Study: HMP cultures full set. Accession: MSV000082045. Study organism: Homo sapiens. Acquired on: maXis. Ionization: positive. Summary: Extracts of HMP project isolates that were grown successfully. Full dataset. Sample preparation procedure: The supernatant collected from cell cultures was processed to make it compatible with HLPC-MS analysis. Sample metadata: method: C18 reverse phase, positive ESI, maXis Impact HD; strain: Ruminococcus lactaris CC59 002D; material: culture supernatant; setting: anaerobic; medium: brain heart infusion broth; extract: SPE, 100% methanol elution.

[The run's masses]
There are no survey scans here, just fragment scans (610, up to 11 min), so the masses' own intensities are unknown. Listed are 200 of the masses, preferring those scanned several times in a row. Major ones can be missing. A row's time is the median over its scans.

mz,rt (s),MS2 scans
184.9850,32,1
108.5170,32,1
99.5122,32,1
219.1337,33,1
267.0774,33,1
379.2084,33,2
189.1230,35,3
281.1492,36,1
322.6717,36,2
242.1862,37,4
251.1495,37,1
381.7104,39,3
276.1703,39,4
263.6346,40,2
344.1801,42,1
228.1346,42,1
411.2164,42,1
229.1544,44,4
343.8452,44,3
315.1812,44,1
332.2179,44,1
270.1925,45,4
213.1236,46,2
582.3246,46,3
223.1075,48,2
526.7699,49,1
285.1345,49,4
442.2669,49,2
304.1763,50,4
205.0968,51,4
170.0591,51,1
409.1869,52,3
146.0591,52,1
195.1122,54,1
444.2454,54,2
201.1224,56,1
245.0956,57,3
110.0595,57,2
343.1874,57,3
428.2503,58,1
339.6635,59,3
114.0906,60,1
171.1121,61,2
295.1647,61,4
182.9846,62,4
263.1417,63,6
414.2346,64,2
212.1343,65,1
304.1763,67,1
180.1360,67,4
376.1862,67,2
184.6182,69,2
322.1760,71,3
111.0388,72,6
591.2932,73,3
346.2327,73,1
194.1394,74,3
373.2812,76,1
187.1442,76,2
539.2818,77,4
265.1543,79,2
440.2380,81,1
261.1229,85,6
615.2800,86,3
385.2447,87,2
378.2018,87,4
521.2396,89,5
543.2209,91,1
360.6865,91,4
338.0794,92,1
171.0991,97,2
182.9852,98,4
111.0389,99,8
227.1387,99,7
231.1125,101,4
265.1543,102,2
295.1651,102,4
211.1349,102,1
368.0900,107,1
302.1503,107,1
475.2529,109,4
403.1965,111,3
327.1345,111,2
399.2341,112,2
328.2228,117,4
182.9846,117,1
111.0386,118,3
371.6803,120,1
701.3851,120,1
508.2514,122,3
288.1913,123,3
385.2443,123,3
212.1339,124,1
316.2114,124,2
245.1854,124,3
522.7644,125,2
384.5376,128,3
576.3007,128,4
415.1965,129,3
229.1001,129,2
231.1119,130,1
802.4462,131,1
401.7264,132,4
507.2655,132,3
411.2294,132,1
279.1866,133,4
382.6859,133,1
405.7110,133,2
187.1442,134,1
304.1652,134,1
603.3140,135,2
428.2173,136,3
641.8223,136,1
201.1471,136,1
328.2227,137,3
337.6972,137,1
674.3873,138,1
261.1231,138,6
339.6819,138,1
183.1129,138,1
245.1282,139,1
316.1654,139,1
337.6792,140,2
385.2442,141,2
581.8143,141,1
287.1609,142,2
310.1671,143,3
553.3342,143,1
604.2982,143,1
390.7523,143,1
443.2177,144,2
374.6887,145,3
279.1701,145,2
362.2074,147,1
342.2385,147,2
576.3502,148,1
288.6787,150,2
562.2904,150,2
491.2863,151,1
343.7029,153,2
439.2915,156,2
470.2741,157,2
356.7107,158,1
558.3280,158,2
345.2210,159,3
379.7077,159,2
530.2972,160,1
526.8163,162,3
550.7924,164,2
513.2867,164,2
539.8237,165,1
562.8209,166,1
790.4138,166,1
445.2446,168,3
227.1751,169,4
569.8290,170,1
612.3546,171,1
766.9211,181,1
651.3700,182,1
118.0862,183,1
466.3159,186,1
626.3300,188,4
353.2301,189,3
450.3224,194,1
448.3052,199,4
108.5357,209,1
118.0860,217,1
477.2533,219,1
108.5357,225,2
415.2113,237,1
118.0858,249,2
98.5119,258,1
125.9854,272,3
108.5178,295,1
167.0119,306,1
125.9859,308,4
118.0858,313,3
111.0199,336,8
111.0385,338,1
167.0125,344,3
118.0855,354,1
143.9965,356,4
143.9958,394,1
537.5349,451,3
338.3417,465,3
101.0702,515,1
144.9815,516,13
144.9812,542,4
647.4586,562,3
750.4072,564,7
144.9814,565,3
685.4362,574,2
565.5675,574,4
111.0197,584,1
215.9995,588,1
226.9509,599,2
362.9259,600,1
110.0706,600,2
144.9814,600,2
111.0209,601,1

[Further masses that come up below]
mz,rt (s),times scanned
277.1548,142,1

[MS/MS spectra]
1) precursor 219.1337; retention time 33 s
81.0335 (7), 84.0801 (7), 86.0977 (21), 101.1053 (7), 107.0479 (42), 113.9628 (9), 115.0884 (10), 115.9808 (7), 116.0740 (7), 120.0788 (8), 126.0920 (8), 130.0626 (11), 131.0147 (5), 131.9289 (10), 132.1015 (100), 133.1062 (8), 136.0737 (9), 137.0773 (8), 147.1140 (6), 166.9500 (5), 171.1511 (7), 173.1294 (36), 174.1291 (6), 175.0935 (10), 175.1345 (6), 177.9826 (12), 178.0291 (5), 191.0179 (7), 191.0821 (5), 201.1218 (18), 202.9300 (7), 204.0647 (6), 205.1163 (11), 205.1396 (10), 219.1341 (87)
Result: [M+H]+ of C9H18N2O4; a weak lead is Serylleucine, CC(C)CC(NC(=O)C(N)CO)C(=O)O or something close to it. Confidence 0.58. Class: Carboxylic acids and derivatives.
Peak assignments:
219.1341 = precursor
205.1163 = C8H17N2O4+
201.1218 = C9H17N2O3+
132.1015 = C6H14NO2+
126.0920 = C7H12NO+
107.0479 = C7H7O+
84.0801 = C5H10N+
81.0335 = C5H5O+
Possible structures for C9H18N2O4 [M+H]+ (probability):
0.32 Serylleucine, CC(C)CC(NC(=O)C(N)CO)C(=O)O
0.68 none of these

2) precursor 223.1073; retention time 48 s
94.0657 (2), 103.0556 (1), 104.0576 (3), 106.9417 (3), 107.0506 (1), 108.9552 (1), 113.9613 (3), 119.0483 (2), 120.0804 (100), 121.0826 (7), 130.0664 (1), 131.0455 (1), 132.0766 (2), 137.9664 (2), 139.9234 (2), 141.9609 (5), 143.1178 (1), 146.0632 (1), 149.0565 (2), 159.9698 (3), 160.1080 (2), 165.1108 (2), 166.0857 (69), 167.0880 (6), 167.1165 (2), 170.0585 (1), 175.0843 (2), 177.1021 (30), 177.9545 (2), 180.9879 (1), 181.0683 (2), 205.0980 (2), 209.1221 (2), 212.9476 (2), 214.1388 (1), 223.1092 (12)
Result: [M+H]+ of Glycyl-L-phenylalanine (C11H14N2O3); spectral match. NCC(=O)NC(Cc1ccccc1)C(=O)O No standard was run, so an isomer is possible.
Peak assignments:
223.1092 = precursor
205.0980 = C11H13N2O2+
177.1021 = C10H13N2O+
166.0857 = C9H12NO2+ from *NC(Cc1ccccc1)C(=O)O
131.0455 = C4H7N2O3+ from *C(NC(=O)CN)C(=O)O
120.0804 = C8H10N+ phenylalanine immonium
119.0483 = C8H7O+

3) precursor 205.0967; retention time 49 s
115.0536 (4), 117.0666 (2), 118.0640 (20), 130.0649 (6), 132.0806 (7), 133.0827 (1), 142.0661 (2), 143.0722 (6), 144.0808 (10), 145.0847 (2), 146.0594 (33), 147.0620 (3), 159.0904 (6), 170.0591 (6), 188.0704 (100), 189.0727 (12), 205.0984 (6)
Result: [M+H]+ of Tryptophan (C11H12N2O2); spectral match. O=C(O)C(N)Cc1c[nH]c2ccccc12 The spectrum does not separate it from O=C(O)CNCc1c[nH]c2ccccc12.
Peak assignments:
205.0984 = precursor
188.0704 = C11H10NO2+
170.0591 = C11H8NO+
159.0904 = C10H11N2+
146.0594 = C9H8NO+
144.0808 = C10H10N+
132.0806 = C9H10N+
130.0649 = C9H8N+
118.0640 = C8H8N+
117.0666 = C4H9N2O2+
115.0536 = C9H7+

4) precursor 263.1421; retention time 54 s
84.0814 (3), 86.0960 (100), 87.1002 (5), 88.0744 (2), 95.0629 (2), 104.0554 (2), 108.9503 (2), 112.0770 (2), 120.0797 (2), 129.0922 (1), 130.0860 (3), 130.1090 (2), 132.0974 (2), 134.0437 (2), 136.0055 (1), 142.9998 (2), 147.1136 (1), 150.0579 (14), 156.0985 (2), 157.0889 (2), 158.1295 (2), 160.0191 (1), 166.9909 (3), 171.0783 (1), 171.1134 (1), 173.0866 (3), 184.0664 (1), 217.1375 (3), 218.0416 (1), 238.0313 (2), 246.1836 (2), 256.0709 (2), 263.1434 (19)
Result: C11H22N2O3S, [M+H]+: H-Ile-Met-OH or an isomer (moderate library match). CCC(C)C(N)C(=O)NC(CCSC)C(=O)O Alternative with the same formula: Leu-met (CSCCC(NC(=O)C(N)CC(C)C)C(=O)O).
Peak assignments:
263.1434 = precursor
217.1375 = C10H21N2OS+
150.0579 = C5H12NO2S+
120.0797 = C8H10N+
86.0960 = C5H12N+
84.0814 = C5H10N+

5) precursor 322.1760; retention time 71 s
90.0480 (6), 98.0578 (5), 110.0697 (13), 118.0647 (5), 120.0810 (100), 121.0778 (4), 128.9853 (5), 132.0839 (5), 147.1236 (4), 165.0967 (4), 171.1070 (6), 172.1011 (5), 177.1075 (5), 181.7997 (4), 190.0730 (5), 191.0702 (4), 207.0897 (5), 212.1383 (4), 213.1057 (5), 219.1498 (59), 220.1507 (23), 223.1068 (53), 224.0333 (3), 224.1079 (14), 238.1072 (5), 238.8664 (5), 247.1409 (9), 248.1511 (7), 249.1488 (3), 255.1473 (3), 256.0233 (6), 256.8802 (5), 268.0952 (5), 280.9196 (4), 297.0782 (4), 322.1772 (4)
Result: Likely Val-Phe-Gly, CC(C)C(N)C(=O)NC(Cc1ccccc1)C(=O)NCC(=O)O or a close isomer (C16H23N3O4, [M+H]+). Confidence 0.75.
Peak assignments:
322.1772 = precursor
238.1072 = C12H16NO4+
223.1068 = C11H15N2O3+
219.1498 = C13H19N2O+
207.0897 = C14H11N2+
120.0810 = C8H10N+
118.0647 = C8H8N+
110.0697 = C5H8N3+

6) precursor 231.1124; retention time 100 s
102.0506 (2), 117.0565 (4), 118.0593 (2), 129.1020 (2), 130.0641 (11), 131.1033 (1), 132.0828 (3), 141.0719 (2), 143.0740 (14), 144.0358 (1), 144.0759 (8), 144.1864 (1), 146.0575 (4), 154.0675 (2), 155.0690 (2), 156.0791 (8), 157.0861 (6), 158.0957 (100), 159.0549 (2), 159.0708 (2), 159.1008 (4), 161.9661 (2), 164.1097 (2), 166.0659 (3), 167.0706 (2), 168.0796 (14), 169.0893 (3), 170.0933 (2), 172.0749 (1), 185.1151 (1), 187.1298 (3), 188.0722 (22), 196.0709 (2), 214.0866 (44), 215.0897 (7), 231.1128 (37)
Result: [M+H]+ of Tetrahydroharman-3-carboxylic acid (C13H14N2O2); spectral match. CC1NC(C(=O)O)Cc2c1[nH]c1ccccc21.
Peak assignments:
231.1128 = precursor
214.0866 = C13H12NO2+
168.0796 = C12H10N+
158.0957 = C11H12N+
130.0641 = C9H8N+ indolylmethyl (quinolinium)

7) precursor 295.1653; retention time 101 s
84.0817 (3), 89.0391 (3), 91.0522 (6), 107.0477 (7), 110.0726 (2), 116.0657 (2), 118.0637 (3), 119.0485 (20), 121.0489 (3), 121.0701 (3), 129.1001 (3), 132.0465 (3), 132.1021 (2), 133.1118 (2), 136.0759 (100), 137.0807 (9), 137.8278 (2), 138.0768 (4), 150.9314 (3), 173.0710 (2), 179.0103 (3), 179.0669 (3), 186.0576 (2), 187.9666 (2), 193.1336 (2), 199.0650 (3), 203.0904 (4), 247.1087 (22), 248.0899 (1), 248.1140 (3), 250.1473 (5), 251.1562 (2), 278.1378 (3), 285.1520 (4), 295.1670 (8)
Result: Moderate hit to H-Tyr-Leu-OH, CC(C)CC(NC(=O)C(N)Cc1ccc(O)cc1)C(=O)O; C15H22N2O4 as [M+H]+. The formula is firmer than the structure. Alternative with the same formula: H-Tyr-Ile-OH (CCC(C)C(NC(=O)C(N)Cc1ccc(O)cc1)C(=O)O).
Peak assignments:
295.1670 = precursor
278.1378 = C15H20NO4+
136.0759 = C8H10NO+
132.1021 = C6H14NO2+
119.0485 = C8H7O+

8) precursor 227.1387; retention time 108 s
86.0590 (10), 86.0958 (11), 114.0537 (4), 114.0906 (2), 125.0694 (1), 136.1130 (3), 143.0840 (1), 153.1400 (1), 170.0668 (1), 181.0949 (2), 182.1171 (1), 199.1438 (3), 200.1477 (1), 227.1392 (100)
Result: Putatively cyclo(L-Leu-L-4-Hyp) (C11H18N2O3, [M+H]+): CC(C)CC1NC(=O)C2CC(O)CN2C1=O No standard was run, so an isomer is possible.
Peak assignments:
227.1392 = precursor
199.1438 = C10H19N2O2+
114.0906 = C6H12NO+
114.0537 = C5H8NO2+
86.0958 = C5H12N+
86.0590 = C4H8NO+

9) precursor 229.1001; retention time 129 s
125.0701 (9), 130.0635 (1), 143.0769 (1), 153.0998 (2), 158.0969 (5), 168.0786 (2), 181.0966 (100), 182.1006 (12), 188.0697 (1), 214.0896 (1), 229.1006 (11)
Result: [M+H]+ of C10H16N2O2S; a weak lead is cyclo(methionylpropyl), CSCCC1NC(=O)C2CCCN2C1=O or something close to it. Confidence 0.64.
Peak assignments:
229.1006 = precursor
181.0966 = C9H13N2O2+
125.0701 = C6H9N2O+

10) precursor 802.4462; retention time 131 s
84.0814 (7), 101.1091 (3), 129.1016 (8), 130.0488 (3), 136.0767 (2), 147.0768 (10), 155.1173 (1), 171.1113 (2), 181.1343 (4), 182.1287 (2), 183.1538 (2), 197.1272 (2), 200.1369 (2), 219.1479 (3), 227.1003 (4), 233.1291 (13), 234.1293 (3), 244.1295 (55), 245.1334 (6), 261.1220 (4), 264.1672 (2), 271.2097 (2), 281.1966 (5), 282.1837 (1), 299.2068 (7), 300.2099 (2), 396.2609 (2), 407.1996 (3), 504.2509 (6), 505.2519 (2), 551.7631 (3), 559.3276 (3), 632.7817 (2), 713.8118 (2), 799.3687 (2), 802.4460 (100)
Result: [M+H]+ of C38H59N9O10; a weak lead is CC(NC(=O)C(N)CCCCN)C(=O)NC(C(=O)N1CCCC1C(=O)NC(Cc1ccc(O)cc1)C(=O)N1CCCC1C(=O)NC(CCC(N)=O)C(=O)O)C(C)C or something close to it. Confidence 0.55.
Peak assignments:
802.4460 = precursor
299.2068 = C14H27N4O3+
261.1220 = C14H17N2O3+
233.1291 = C13H17N2O2+
219.1479 = C13H19N2O+
181.1343 = C10H17N2O+
147.0768 = C5H11N2O3+
130.0488 = C5H8NO3+
129.1016 = C6H13N2O+
84.0814 = C5H10N+

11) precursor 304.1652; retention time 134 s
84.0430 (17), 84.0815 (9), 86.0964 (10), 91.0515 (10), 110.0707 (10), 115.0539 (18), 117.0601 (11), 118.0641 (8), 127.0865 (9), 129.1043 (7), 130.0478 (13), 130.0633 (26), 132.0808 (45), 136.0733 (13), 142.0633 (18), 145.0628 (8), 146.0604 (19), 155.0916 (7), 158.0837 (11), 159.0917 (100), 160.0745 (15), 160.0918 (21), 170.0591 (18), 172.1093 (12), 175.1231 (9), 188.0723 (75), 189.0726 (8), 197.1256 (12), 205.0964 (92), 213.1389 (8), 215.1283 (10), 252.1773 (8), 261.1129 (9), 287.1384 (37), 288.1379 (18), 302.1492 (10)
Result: [M+H]+ of C16H21N3O3; a weak lead is tryptophylvaline, CC(C)C(NC(=O)C(N)Cc1c[nH]c2ccccc12)C(=O)O or something close to it. Confidence 0.53. Class: Carboxylic acids and derivatives.
Peak assignments:
287.1384 = C16H19N2O3+
215.1283 = C14H17NO+•
213.1389 = C14H17N2+
205.0964 = C11H13N2O2+
175.1231 = C11H15N2+
170.0591 = C11H8NO+
160.0745 = C10H10NO+
159.0917 = C10H11N2+
158.0837 = C10H10N2+•
146.0604 = C9H8NO+
132.0808 = C9H10N+
127.0865 = C6H11N2O+
118.0641 = C8H8N+
115.0539 = C9H7+
110.0707 = C5H8N3+
86.0964 = C5H12N+
84.0815 = C5H10N+
84.0430 = C4H6NO+

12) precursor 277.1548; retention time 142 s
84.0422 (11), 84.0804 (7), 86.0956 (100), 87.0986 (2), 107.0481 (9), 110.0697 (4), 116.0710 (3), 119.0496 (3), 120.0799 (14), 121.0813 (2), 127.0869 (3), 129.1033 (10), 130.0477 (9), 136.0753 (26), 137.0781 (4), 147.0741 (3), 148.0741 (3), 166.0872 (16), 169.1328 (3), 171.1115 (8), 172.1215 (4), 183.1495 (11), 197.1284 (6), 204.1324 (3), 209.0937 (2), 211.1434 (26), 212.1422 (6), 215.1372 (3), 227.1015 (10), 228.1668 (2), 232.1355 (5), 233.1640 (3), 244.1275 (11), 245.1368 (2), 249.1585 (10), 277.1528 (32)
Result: [M+H]+ of C15H20N2O3; a weak lead is Cyclo(Tyr-Leu), CC(C)CC1NC(=O)C(Cc2ccc(O)cc2)NC1=O or something close to it. Confidence 0.66.
Peak assignments:
277.1528 = precursor
249.1585 = C14H21N2O2+
211.1434 = C11H19N2O2+
197.1284 = C10H17N2O2+
171.1115 = C8H15N2O2+
136.0753 = C8H10NO+
120.0799 = C8H10N+
107.0481 = C7H7O+
86.0956 = C5H12N+
84.0804 = C5H10N+
Possible structures for C15H20N2O3 [M+H]+ (probability):
0.43 Cyclo(Tyr-Leu), CC(C)CC1NC(=O)C(Cc2ccc(O)cc2)NC1=O
0.11 CCC(C)C1NC(=O)C(Cc2ccc(O)cc2)NC1=O
0.46 none of these

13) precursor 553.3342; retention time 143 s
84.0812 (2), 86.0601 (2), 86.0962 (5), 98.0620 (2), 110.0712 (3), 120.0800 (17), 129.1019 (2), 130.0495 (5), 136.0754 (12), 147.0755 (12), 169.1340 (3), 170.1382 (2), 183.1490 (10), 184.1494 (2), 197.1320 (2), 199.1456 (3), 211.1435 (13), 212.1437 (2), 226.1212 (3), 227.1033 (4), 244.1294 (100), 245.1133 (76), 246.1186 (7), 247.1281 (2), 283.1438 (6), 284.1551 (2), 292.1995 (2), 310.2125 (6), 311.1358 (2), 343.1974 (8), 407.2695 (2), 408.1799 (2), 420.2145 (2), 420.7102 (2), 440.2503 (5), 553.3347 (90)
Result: [M+H]+ of C26H44N6O7; a weak lead is CC(C)CC(N)C(=O)N1CCCC1C(=O)NC(C(=O)N1CCCC1C(=O)NC(CCC(N)=O)C(=O)O)C(C)C or something close to it. Confidence 0.58.
Peak assignments:
553.3347 = precursor
343.1974 = C15H27N4O5+
310.2125 = C16H28N3O3+
283.1438 = C17H19N2O2+
244.1294 = C10H18N3O4+
211.1435 = C11H19N2O2+
183.1490 = C10H19N2O+
147.0755 = C5H11N2O3+
136.0754 = C8H10NO+
130.0495 = C5H8NO3+
120.0800 = C8H10N+
86.0962 = C5H12N+

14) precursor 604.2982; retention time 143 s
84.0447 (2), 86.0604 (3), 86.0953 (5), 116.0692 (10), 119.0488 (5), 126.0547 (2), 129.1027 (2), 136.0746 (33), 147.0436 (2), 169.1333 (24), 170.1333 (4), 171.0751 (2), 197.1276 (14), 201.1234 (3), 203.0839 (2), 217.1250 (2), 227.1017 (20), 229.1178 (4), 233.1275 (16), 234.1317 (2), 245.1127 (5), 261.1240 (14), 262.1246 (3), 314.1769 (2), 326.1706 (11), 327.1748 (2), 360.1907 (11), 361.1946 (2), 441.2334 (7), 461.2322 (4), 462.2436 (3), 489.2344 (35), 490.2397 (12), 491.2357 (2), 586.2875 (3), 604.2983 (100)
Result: Likely beta-casochemotide-1, CC(C)C(NC(=O)C1CCCN1C(=O)C(N)Cc1ccc(O)cc1)C(=O)NC(CCC(=O)O)C(=O)N1CCCC1C(=O)O or a close isomer (C29H41N5O9, [M+H]+). Confidence 0.76.
Peak assignments:
604.2983 = precursor
586.2875 = C29H40N5O8+
491.2357 = C25H35N2O8+
489.2344 = C24H33N4O7+
441.2334 = C20H33N4O7+
360.1907 = C19H26N3O4+
326.1706 = C15H24N3O5+
261.1240 = C14H17N2O3+
245.1127 = C10H17N2O5+
233.1275 = C13H17N2O2+
229.1178 = C10H17N2O4+
227.1017 = C10H15N2O4+
203.0839 = C16H11+
201.1234 = C9H17N2O3+
197.1276 = C10H17N2O2+
171.0751 = C7H11N2O3+
169.1333 = C9H17N2O+
147.0436 = C9H7O2+
136.0746 = C8H10NO+
129.1027 = C6H13N2O+
126.0547 = C6H8NO2+
119.0488 = C8H7O+
86.0953 = C5H12N+
86.0604 = C4H8NO+
84.0447 = C4H6NO+

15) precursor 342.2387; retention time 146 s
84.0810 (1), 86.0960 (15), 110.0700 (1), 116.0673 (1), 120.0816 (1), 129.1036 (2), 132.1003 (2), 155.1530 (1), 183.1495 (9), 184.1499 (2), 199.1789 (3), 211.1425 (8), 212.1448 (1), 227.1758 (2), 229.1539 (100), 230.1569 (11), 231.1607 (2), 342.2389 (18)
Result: C17H31N3O4, seen as [M+H]+. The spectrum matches diprotin A, CCC(C)C(N)C(=O)N1CCCC1C(=O)NC(C(=O)O)C(C)CC (MSI level 2). No standard was run, so an isomer is possible.
Peak assignments:
342.2389 = precursor
229.1539 = C11H21N2O3+
211.1425 = C11H19N2O2+
183.1495 = C10H19N2O+
132.1003 = C6H14NO2+
86.0960 = C5H12N+

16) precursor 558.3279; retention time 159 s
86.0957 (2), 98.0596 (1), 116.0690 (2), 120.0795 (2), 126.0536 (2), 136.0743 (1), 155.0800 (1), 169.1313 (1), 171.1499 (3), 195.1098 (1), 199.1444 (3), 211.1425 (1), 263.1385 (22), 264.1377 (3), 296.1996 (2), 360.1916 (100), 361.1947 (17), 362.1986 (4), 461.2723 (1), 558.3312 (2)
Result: Likely CC(C)C(N)C(=O)NC(C(=O)N1CCCC1C(=O)N1CCCC1C(=O)NC(Cc1ccccc1)C(=O)O)C(C)C or a close isomer (C29H43N5O6, [M+H]+). Confidence 0.78.
Peak assignments:
558.3312 = precursor
360.1916 = C19H26N3O4+
263.1385 = C14H19N2O3+

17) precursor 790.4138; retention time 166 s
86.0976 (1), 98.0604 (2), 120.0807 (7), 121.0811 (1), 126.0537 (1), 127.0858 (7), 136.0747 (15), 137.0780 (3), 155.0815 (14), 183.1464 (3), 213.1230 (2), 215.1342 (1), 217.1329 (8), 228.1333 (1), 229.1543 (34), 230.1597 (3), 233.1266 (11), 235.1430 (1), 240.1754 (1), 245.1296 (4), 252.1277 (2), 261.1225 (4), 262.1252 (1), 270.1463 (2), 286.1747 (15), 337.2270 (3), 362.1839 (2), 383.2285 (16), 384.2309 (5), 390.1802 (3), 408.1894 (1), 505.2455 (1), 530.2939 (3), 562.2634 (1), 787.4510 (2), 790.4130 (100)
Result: Likely CCC(C)C(NC(=O)C1CCCN1C(=O)CNC(=O)C1CCCN1C(=O)C(Cc1ccccc1)NC(=O)C1CCCN1C(=O)C(N)Cc1ccc(O)cc1)C(=O)O or a close isomer (C41H55N7O9, [M+H]+). Confidence 0.75.
Peak assignments:
790.4130 = precursor
390.1802 = C23H24N3O3+
337.2270 = C22H29N2O+
261.1225 = C14H17N2O3+
252.1277 = C7H18N5O5+
245.1296 = C14H17N2O2+
229.1543 = C11H21N2O3+
217.1329 = C13H17N2O+
213.1230 = C10H17N2O3+
155.0815 = C7H11N2O2+
136.0747 = C8H10NO+
127.0858 = C6H11N2O+
120.0807 = C8H10N+
98.0604 = C5H8NO+

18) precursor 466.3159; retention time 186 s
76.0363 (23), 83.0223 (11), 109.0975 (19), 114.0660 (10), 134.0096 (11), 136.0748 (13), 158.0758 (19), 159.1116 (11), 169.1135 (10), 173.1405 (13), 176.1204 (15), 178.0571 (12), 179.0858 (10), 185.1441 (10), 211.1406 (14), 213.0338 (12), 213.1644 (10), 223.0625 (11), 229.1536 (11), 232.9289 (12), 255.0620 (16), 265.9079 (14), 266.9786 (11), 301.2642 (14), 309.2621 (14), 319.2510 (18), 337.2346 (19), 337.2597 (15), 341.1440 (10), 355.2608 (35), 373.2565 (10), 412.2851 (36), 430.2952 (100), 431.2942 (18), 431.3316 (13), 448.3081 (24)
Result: [M+H]+ of C26H43NO6; a weak lead is glycocholic acid, CC(CCC(=O)NCC(=O)O)C1CCC2C3C(O)CC4CC(O)CCC4(C)C3CC(O)C12C or something close to it. Confidence 0.58. Class: Steroids and steroid derivatives.
Peak assignments:
430.2952 = C26H40NO4+
412.2851 = C26H38NO3+
373.2565 = C20H37O6+
355.2608 = C24H35O2+
337.2346 = C20H33O4+
319.2510 = C20H33NO2+•
213.1644 = C16H21+
179.0858 = C14H11+
176.1204 = C12H16O+•
136.0748 = C8H10NO+

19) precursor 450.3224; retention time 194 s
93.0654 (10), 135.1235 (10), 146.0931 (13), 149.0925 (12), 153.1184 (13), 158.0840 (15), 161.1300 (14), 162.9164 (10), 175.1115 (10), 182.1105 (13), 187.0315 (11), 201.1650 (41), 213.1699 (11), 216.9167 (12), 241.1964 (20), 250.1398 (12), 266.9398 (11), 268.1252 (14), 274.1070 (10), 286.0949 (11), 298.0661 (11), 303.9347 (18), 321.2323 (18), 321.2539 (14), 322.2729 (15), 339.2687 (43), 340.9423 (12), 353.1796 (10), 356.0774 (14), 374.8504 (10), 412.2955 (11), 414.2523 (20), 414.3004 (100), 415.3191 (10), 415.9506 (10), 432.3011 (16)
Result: [M+H]+ of C26H43NO5; a weak lead is glycodeoxycholic acid, CC(CCC(=O)NCC(=O)O)C1CCC2C3CCC4CC(O)CCC4(C)C3CC(O)C12C or something close to it.

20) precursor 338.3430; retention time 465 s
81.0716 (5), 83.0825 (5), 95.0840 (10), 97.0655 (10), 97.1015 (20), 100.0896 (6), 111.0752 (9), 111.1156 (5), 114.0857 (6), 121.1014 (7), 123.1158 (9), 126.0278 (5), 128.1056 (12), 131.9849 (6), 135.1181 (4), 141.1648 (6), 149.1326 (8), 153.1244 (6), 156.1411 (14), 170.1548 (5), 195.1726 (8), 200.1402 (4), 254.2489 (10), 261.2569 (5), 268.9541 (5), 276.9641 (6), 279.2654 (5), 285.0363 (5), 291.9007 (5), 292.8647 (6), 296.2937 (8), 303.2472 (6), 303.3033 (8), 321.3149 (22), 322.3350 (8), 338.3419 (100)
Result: Likely the lipid FA 22:1 amide (C22H43NO, [M+H]+).

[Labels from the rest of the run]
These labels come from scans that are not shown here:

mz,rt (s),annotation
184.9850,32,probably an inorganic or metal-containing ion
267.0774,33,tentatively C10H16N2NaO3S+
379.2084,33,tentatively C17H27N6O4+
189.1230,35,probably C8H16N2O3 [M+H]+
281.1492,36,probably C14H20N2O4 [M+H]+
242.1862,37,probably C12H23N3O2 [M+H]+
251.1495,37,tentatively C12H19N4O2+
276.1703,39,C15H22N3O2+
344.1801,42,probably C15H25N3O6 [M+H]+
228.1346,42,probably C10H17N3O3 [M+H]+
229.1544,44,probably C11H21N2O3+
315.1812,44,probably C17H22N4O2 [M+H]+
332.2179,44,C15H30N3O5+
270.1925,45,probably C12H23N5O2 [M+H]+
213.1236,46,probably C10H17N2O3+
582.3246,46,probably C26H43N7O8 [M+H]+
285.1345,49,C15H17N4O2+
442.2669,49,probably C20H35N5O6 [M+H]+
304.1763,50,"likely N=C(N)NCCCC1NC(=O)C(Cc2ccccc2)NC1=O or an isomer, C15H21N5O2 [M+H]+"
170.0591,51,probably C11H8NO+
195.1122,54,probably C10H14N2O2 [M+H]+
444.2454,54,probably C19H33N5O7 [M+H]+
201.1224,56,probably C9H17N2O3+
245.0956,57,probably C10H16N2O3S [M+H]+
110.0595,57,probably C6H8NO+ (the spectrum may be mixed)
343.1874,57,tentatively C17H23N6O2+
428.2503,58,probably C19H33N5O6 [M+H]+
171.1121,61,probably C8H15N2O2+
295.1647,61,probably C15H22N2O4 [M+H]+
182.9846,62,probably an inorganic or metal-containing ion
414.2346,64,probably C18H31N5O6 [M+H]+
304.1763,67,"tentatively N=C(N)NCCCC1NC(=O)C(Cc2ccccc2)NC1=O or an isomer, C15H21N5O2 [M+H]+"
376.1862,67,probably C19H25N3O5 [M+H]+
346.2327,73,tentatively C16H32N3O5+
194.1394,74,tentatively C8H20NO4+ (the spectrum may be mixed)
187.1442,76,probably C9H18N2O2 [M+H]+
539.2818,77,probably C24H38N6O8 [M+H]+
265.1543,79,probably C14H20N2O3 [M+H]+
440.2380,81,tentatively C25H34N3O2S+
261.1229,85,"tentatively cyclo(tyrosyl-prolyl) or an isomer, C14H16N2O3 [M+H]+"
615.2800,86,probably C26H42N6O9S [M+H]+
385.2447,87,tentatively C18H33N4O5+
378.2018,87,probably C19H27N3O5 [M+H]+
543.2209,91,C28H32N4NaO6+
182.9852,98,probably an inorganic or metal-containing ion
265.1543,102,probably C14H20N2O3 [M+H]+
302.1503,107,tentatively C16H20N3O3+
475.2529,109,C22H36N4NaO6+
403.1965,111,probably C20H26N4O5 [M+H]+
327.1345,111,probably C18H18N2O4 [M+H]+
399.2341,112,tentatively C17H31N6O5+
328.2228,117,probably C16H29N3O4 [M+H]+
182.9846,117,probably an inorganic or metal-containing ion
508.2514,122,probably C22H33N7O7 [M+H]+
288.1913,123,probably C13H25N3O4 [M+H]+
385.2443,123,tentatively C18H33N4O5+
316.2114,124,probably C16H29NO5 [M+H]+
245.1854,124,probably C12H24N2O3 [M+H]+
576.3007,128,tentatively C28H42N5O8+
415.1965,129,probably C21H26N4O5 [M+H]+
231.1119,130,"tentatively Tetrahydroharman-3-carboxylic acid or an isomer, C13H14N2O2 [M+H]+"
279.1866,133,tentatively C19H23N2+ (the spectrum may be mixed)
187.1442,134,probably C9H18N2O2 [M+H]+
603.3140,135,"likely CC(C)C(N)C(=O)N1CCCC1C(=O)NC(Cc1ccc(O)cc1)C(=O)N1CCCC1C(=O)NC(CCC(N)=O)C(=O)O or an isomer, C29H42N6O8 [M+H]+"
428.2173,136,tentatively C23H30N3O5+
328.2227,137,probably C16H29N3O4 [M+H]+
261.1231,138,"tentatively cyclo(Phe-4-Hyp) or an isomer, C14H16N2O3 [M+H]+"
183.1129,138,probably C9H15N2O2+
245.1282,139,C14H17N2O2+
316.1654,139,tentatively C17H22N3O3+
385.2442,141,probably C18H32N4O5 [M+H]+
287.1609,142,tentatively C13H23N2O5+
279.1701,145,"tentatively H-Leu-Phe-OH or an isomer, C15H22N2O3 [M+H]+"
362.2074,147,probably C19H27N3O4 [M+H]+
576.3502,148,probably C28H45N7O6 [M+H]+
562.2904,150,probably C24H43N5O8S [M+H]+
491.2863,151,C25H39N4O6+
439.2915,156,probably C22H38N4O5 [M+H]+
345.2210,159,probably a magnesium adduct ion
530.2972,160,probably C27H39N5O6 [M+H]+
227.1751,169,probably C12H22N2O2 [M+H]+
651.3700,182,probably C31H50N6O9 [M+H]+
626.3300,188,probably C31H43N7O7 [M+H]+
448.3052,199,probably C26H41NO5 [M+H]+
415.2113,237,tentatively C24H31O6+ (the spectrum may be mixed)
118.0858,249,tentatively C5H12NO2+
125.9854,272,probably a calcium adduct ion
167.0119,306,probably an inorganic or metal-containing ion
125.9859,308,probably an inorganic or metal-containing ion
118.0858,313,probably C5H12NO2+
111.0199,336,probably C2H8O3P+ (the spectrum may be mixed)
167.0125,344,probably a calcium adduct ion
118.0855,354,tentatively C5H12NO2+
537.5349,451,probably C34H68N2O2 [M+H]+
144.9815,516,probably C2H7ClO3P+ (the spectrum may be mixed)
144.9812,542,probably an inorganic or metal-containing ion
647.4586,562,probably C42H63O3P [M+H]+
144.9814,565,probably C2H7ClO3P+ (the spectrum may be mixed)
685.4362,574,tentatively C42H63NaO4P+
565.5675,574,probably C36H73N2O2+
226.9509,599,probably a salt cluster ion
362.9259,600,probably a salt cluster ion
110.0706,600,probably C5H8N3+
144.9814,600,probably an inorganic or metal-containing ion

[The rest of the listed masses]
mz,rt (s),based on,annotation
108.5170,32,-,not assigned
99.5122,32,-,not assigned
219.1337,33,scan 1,"tentatively Serylleucine or an isomer, C9H18N2O4 [M+H]+"
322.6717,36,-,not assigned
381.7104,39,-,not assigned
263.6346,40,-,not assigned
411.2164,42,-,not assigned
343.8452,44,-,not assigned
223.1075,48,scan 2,"putatively Glycyl-L-phenylalanine, C11H14N2O3 [M+H]+"
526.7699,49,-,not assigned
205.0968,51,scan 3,"putatively Tryptophan or an isomer, C11H12N2O2 [M+H]+"
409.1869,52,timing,probably [2M+H]+ of the molecule that gives 205.0968 (putatively Tryptophan or an isomer)
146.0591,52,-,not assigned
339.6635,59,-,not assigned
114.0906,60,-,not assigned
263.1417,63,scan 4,"tentatively H-Ile-Met-OH or an isomer, C11H22N2O3S [M+H]+"
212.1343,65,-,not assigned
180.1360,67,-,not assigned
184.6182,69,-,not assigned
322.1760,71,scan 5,"likely Val-Phe-Gly or an isomer, C16H23N3O4 [M+H]+"
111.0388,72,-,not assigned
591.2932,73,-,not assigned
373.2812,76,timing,probably [2M+H]+ of the molecule that gives 187.1442 (C9H18N2O2)
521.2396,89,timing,probably [2M+H]+ of the molecule that gives 261.1229 (tentatively cyclo(tyrosyl-prolyl) or an isomer)
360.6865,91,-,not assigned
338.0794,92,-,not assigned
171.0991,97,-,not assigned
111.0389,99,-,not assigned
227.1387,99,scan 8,"putatively cyclo(L-Leu-L-4-Hyp) or an isomer, C11H18N2O3 [M+H]+"
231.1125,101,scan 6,"putatively Tetrahydroharman-3-carboxylic acid, C13H14N2O2 [M+H]+"
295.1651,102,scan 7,"tentatively H-Tyr-Leu-OH or an isomer, C15H22N2O4 [M+H]+"
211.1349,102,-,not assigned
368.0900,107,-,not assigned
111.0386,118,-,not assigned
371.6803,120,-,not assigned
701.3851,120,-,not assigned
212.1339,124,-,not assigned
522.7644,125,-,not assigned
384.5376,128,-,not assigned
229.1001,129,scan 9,"tentatively cyclo(methionylpropyl) or an isomer, C10H16N2O2S [M+H]+"
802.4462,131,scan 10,"tentatively CC(NC(=O)C(N)CCCCN)C(=O)NC(C(=O)N1CCCC1C(=O)NC(Cc1ccc(O)cc1)C(=O)N1CCCC1C(=O)NC(CCC(N)=O)C(=O)O)C(C)C or an isomer, C38H59N9O10 [M+H]+"
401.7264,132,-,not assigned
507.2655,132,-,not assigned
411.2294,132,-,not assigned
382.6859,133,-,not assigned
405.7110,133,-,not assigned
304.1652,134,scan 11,"tentatively tryptophylvaline or an isomer, C16H21N3O3 [M+H]+"
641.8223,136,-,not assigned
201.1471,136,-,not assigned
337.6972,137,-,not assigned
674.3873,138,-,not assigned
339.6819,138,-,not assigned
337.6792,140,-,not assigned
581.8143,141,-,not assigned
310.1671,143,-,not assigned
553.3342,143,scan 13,"tentatively CC(C)CC(N)C(=O)N1CCCC1C(=O)NC(C(=O)N1CCCC1C(=O)NC(CCC(N)=O)C(=O)O)C(C)C or an isomer, C26H44N6O7 [M+H]+"
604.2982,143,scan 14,"likely beta-casochemotide-1 or an isomer, C29H41N5O9 [M+H]+"
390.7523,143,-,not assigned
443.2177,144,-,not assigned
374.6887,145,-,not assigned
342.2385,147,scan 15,"putatively diprotin A or an isomer, C17H31N3O4 [M+H]+"
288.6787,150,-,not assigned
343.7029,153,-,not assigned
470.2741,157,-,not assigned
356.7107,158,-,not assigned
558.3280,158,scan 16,"likely CC(C)C(N)C(=O)NC(C(=O)N1CCCC1C(=O)N1CCCC1C(=O)NC(Cc1ccccc1)C(=O)O)C(C)C or an isomer, C29H43N5O6 [M+H]+"
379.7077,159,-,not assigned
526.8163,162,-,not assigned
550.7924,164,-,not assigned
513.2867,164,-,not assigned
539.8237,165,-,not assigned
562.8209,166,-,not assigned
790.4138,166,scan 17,"likely CCC(C)C(NC(=O)C1CCCN1C(=O)CNC(=O)C1CCCN1C(=O)C(Cc1ccccc1)NC(=O)C1CCCN1C(=O)C(N)Cc1ccc(O)cc1)C(=O)O or an isomer, C41H55N7O9 [M+H]+"
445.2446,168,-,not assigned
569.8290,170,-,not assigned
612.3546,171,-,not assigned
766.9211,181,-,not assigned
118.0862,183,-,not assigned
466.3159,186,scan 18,"tentatively glycocholic acid or an isomer, C26H43NO6 [M+H]+"
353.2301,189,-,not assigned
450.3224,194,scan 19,"tentatively glycodeoxycholic acid or an isomer, C26H43NO5 [M+H]+"
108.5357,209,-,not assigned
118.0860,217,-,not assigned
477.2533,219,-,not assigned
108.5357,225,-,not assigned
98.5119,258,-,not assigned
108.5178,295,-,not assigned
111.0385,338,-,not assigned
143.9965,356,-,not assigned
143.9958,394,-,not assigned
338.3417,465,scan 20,"likely FA 22:1 amide, C22H43NO [M+H]+, usually a lab contaminant"
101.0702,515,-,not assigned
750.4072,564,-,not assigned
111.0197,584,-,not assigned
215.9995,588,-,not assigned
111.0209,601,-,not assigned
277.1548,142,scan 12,"tentatively Cyclo(Tyr-Leu) or an isomer, C15H20N2O3 [M+H]+"

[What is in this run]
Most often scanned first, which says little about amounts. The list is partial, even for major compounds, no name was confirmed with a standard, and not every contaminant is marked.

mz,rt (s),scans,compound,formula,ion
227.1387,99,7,putatively cyclo(L-Leu-L-4-Hyp) or an isomer,C11H18N2O3,[M+H]+
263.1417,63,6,tentatively H-Ile-Met-OH or an isomer,C11H22N2O3S,[M+H]+
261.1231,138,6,tentatively cyclo(Phe-4-Hyp) or an isomer,C14H16N2O3,[M+H]+
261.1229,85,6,tentatively cyclo(tyrosyl-prolyl) or an isomer,C14H16N2O3,[M+H]+
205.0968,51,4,putatively Tryptophan or an isomer,C11H12N2O2,[M+H]+
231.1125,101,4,putatively Tetrahydroharman-3-carboxylic acid,C13H14N2O2,[M+H]+
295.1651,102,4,tentatively H-Tyr-Leu-OH or an isomer,C15H22N2O4,[M+H]+
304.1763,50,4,likely N=C(N)NCCCC1NC(=O)C(Cc2ccccc2)NC1=O or an isomer,C15H21N5O2,[M+H]+
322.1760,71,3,likely Val-Phe-Gly or an isomer,C16H23N3O4,[M+H]+
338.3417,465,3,"likely FA 22:1 amide, usually a lab contaminant",C22H43NO,[M+H]+
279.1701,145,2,tentatively H-Leu-Phe-OH or an isomer,C15H22N2O3,[M+H]+
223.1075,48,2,putatively Glycyl-L-phenylalanine,C11H14N2O3,[M+H]+
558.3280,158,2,likely CC(C)C(N)C(=O)NC(C(=O)N1CCCC1C(=O)N1CCCC1C(=O)NC(Cc1ccccc1)C(=O)O)C(C)C or an isomer,C29H43N5O6,[M+H]+
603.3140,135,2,likely CC(C)C(N)C(=O)N1CCCC1C(=O)NC(Cc1ccc(O)cc1)C(=O)N1CCCC1C(=O)NC(CCC(N)=O)C(=O)O or an isomer,C29H42N6O8,[M+H]+
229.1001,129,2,tentatively cyclo(methionylpropyl) or an isomer,C10H16N2O2S,[M+H]+
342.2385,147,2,putatively diprotin A or an isomer,C17H31N3O4,[M+H]+
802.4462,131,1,tentatively CC(NC(=O)C(N)CCCCN)C(=O)NC(C(=O)N1CCCC1C(=O)NC(Cc1ccc(O)cc1)C(=O)N1CCCC1C(=O)NC(CCC(N)=O)C(=O)O)C(C)C or an isomer,C38H59N9O10,[M+H]+
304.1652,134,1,tentatively tryptophylvaline or an isomer,C16H21N3O3,[M+H]+
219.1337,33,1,tentatively Serylleucine or an isomer,C9H18N2O4,[M+H]+
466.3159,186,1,tentatively glycocholic acid or an isomer,C26H43NO6,[M+H]+
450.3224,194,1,tentatively glycodeoxycholic acid or an isomer,C26H43NO5,[M+H]+
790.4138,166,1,likely CCC(C)C(NC(=O)C1CCCN1C(=O)CNC(=O)C1CCCN1C(=O)C(Cc1ccccc1)NC(=O)C1CCCN1C(=O)C(N)Cc1ccc(O)cc1)C(=O)O or an isomer,C41H55N7O9,[M+H]+
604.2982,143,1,likely beta-casochemotide-1 or an isomer,C29H41N5O9,[M+H]+
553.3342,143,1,tentatively CC(C)CC(N)C(=O)N1CCCC1C(=O)NC(C(=O)N1CCCC1C(=O)NC(CCC(N)=O)C(=O)O)C(C)C or an isomer,C26H44N6O7,[M+H]+
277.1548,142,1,tentatively Cyclo(Tyr-Leu) or an isomer,C15H20N2O3,[M+H]+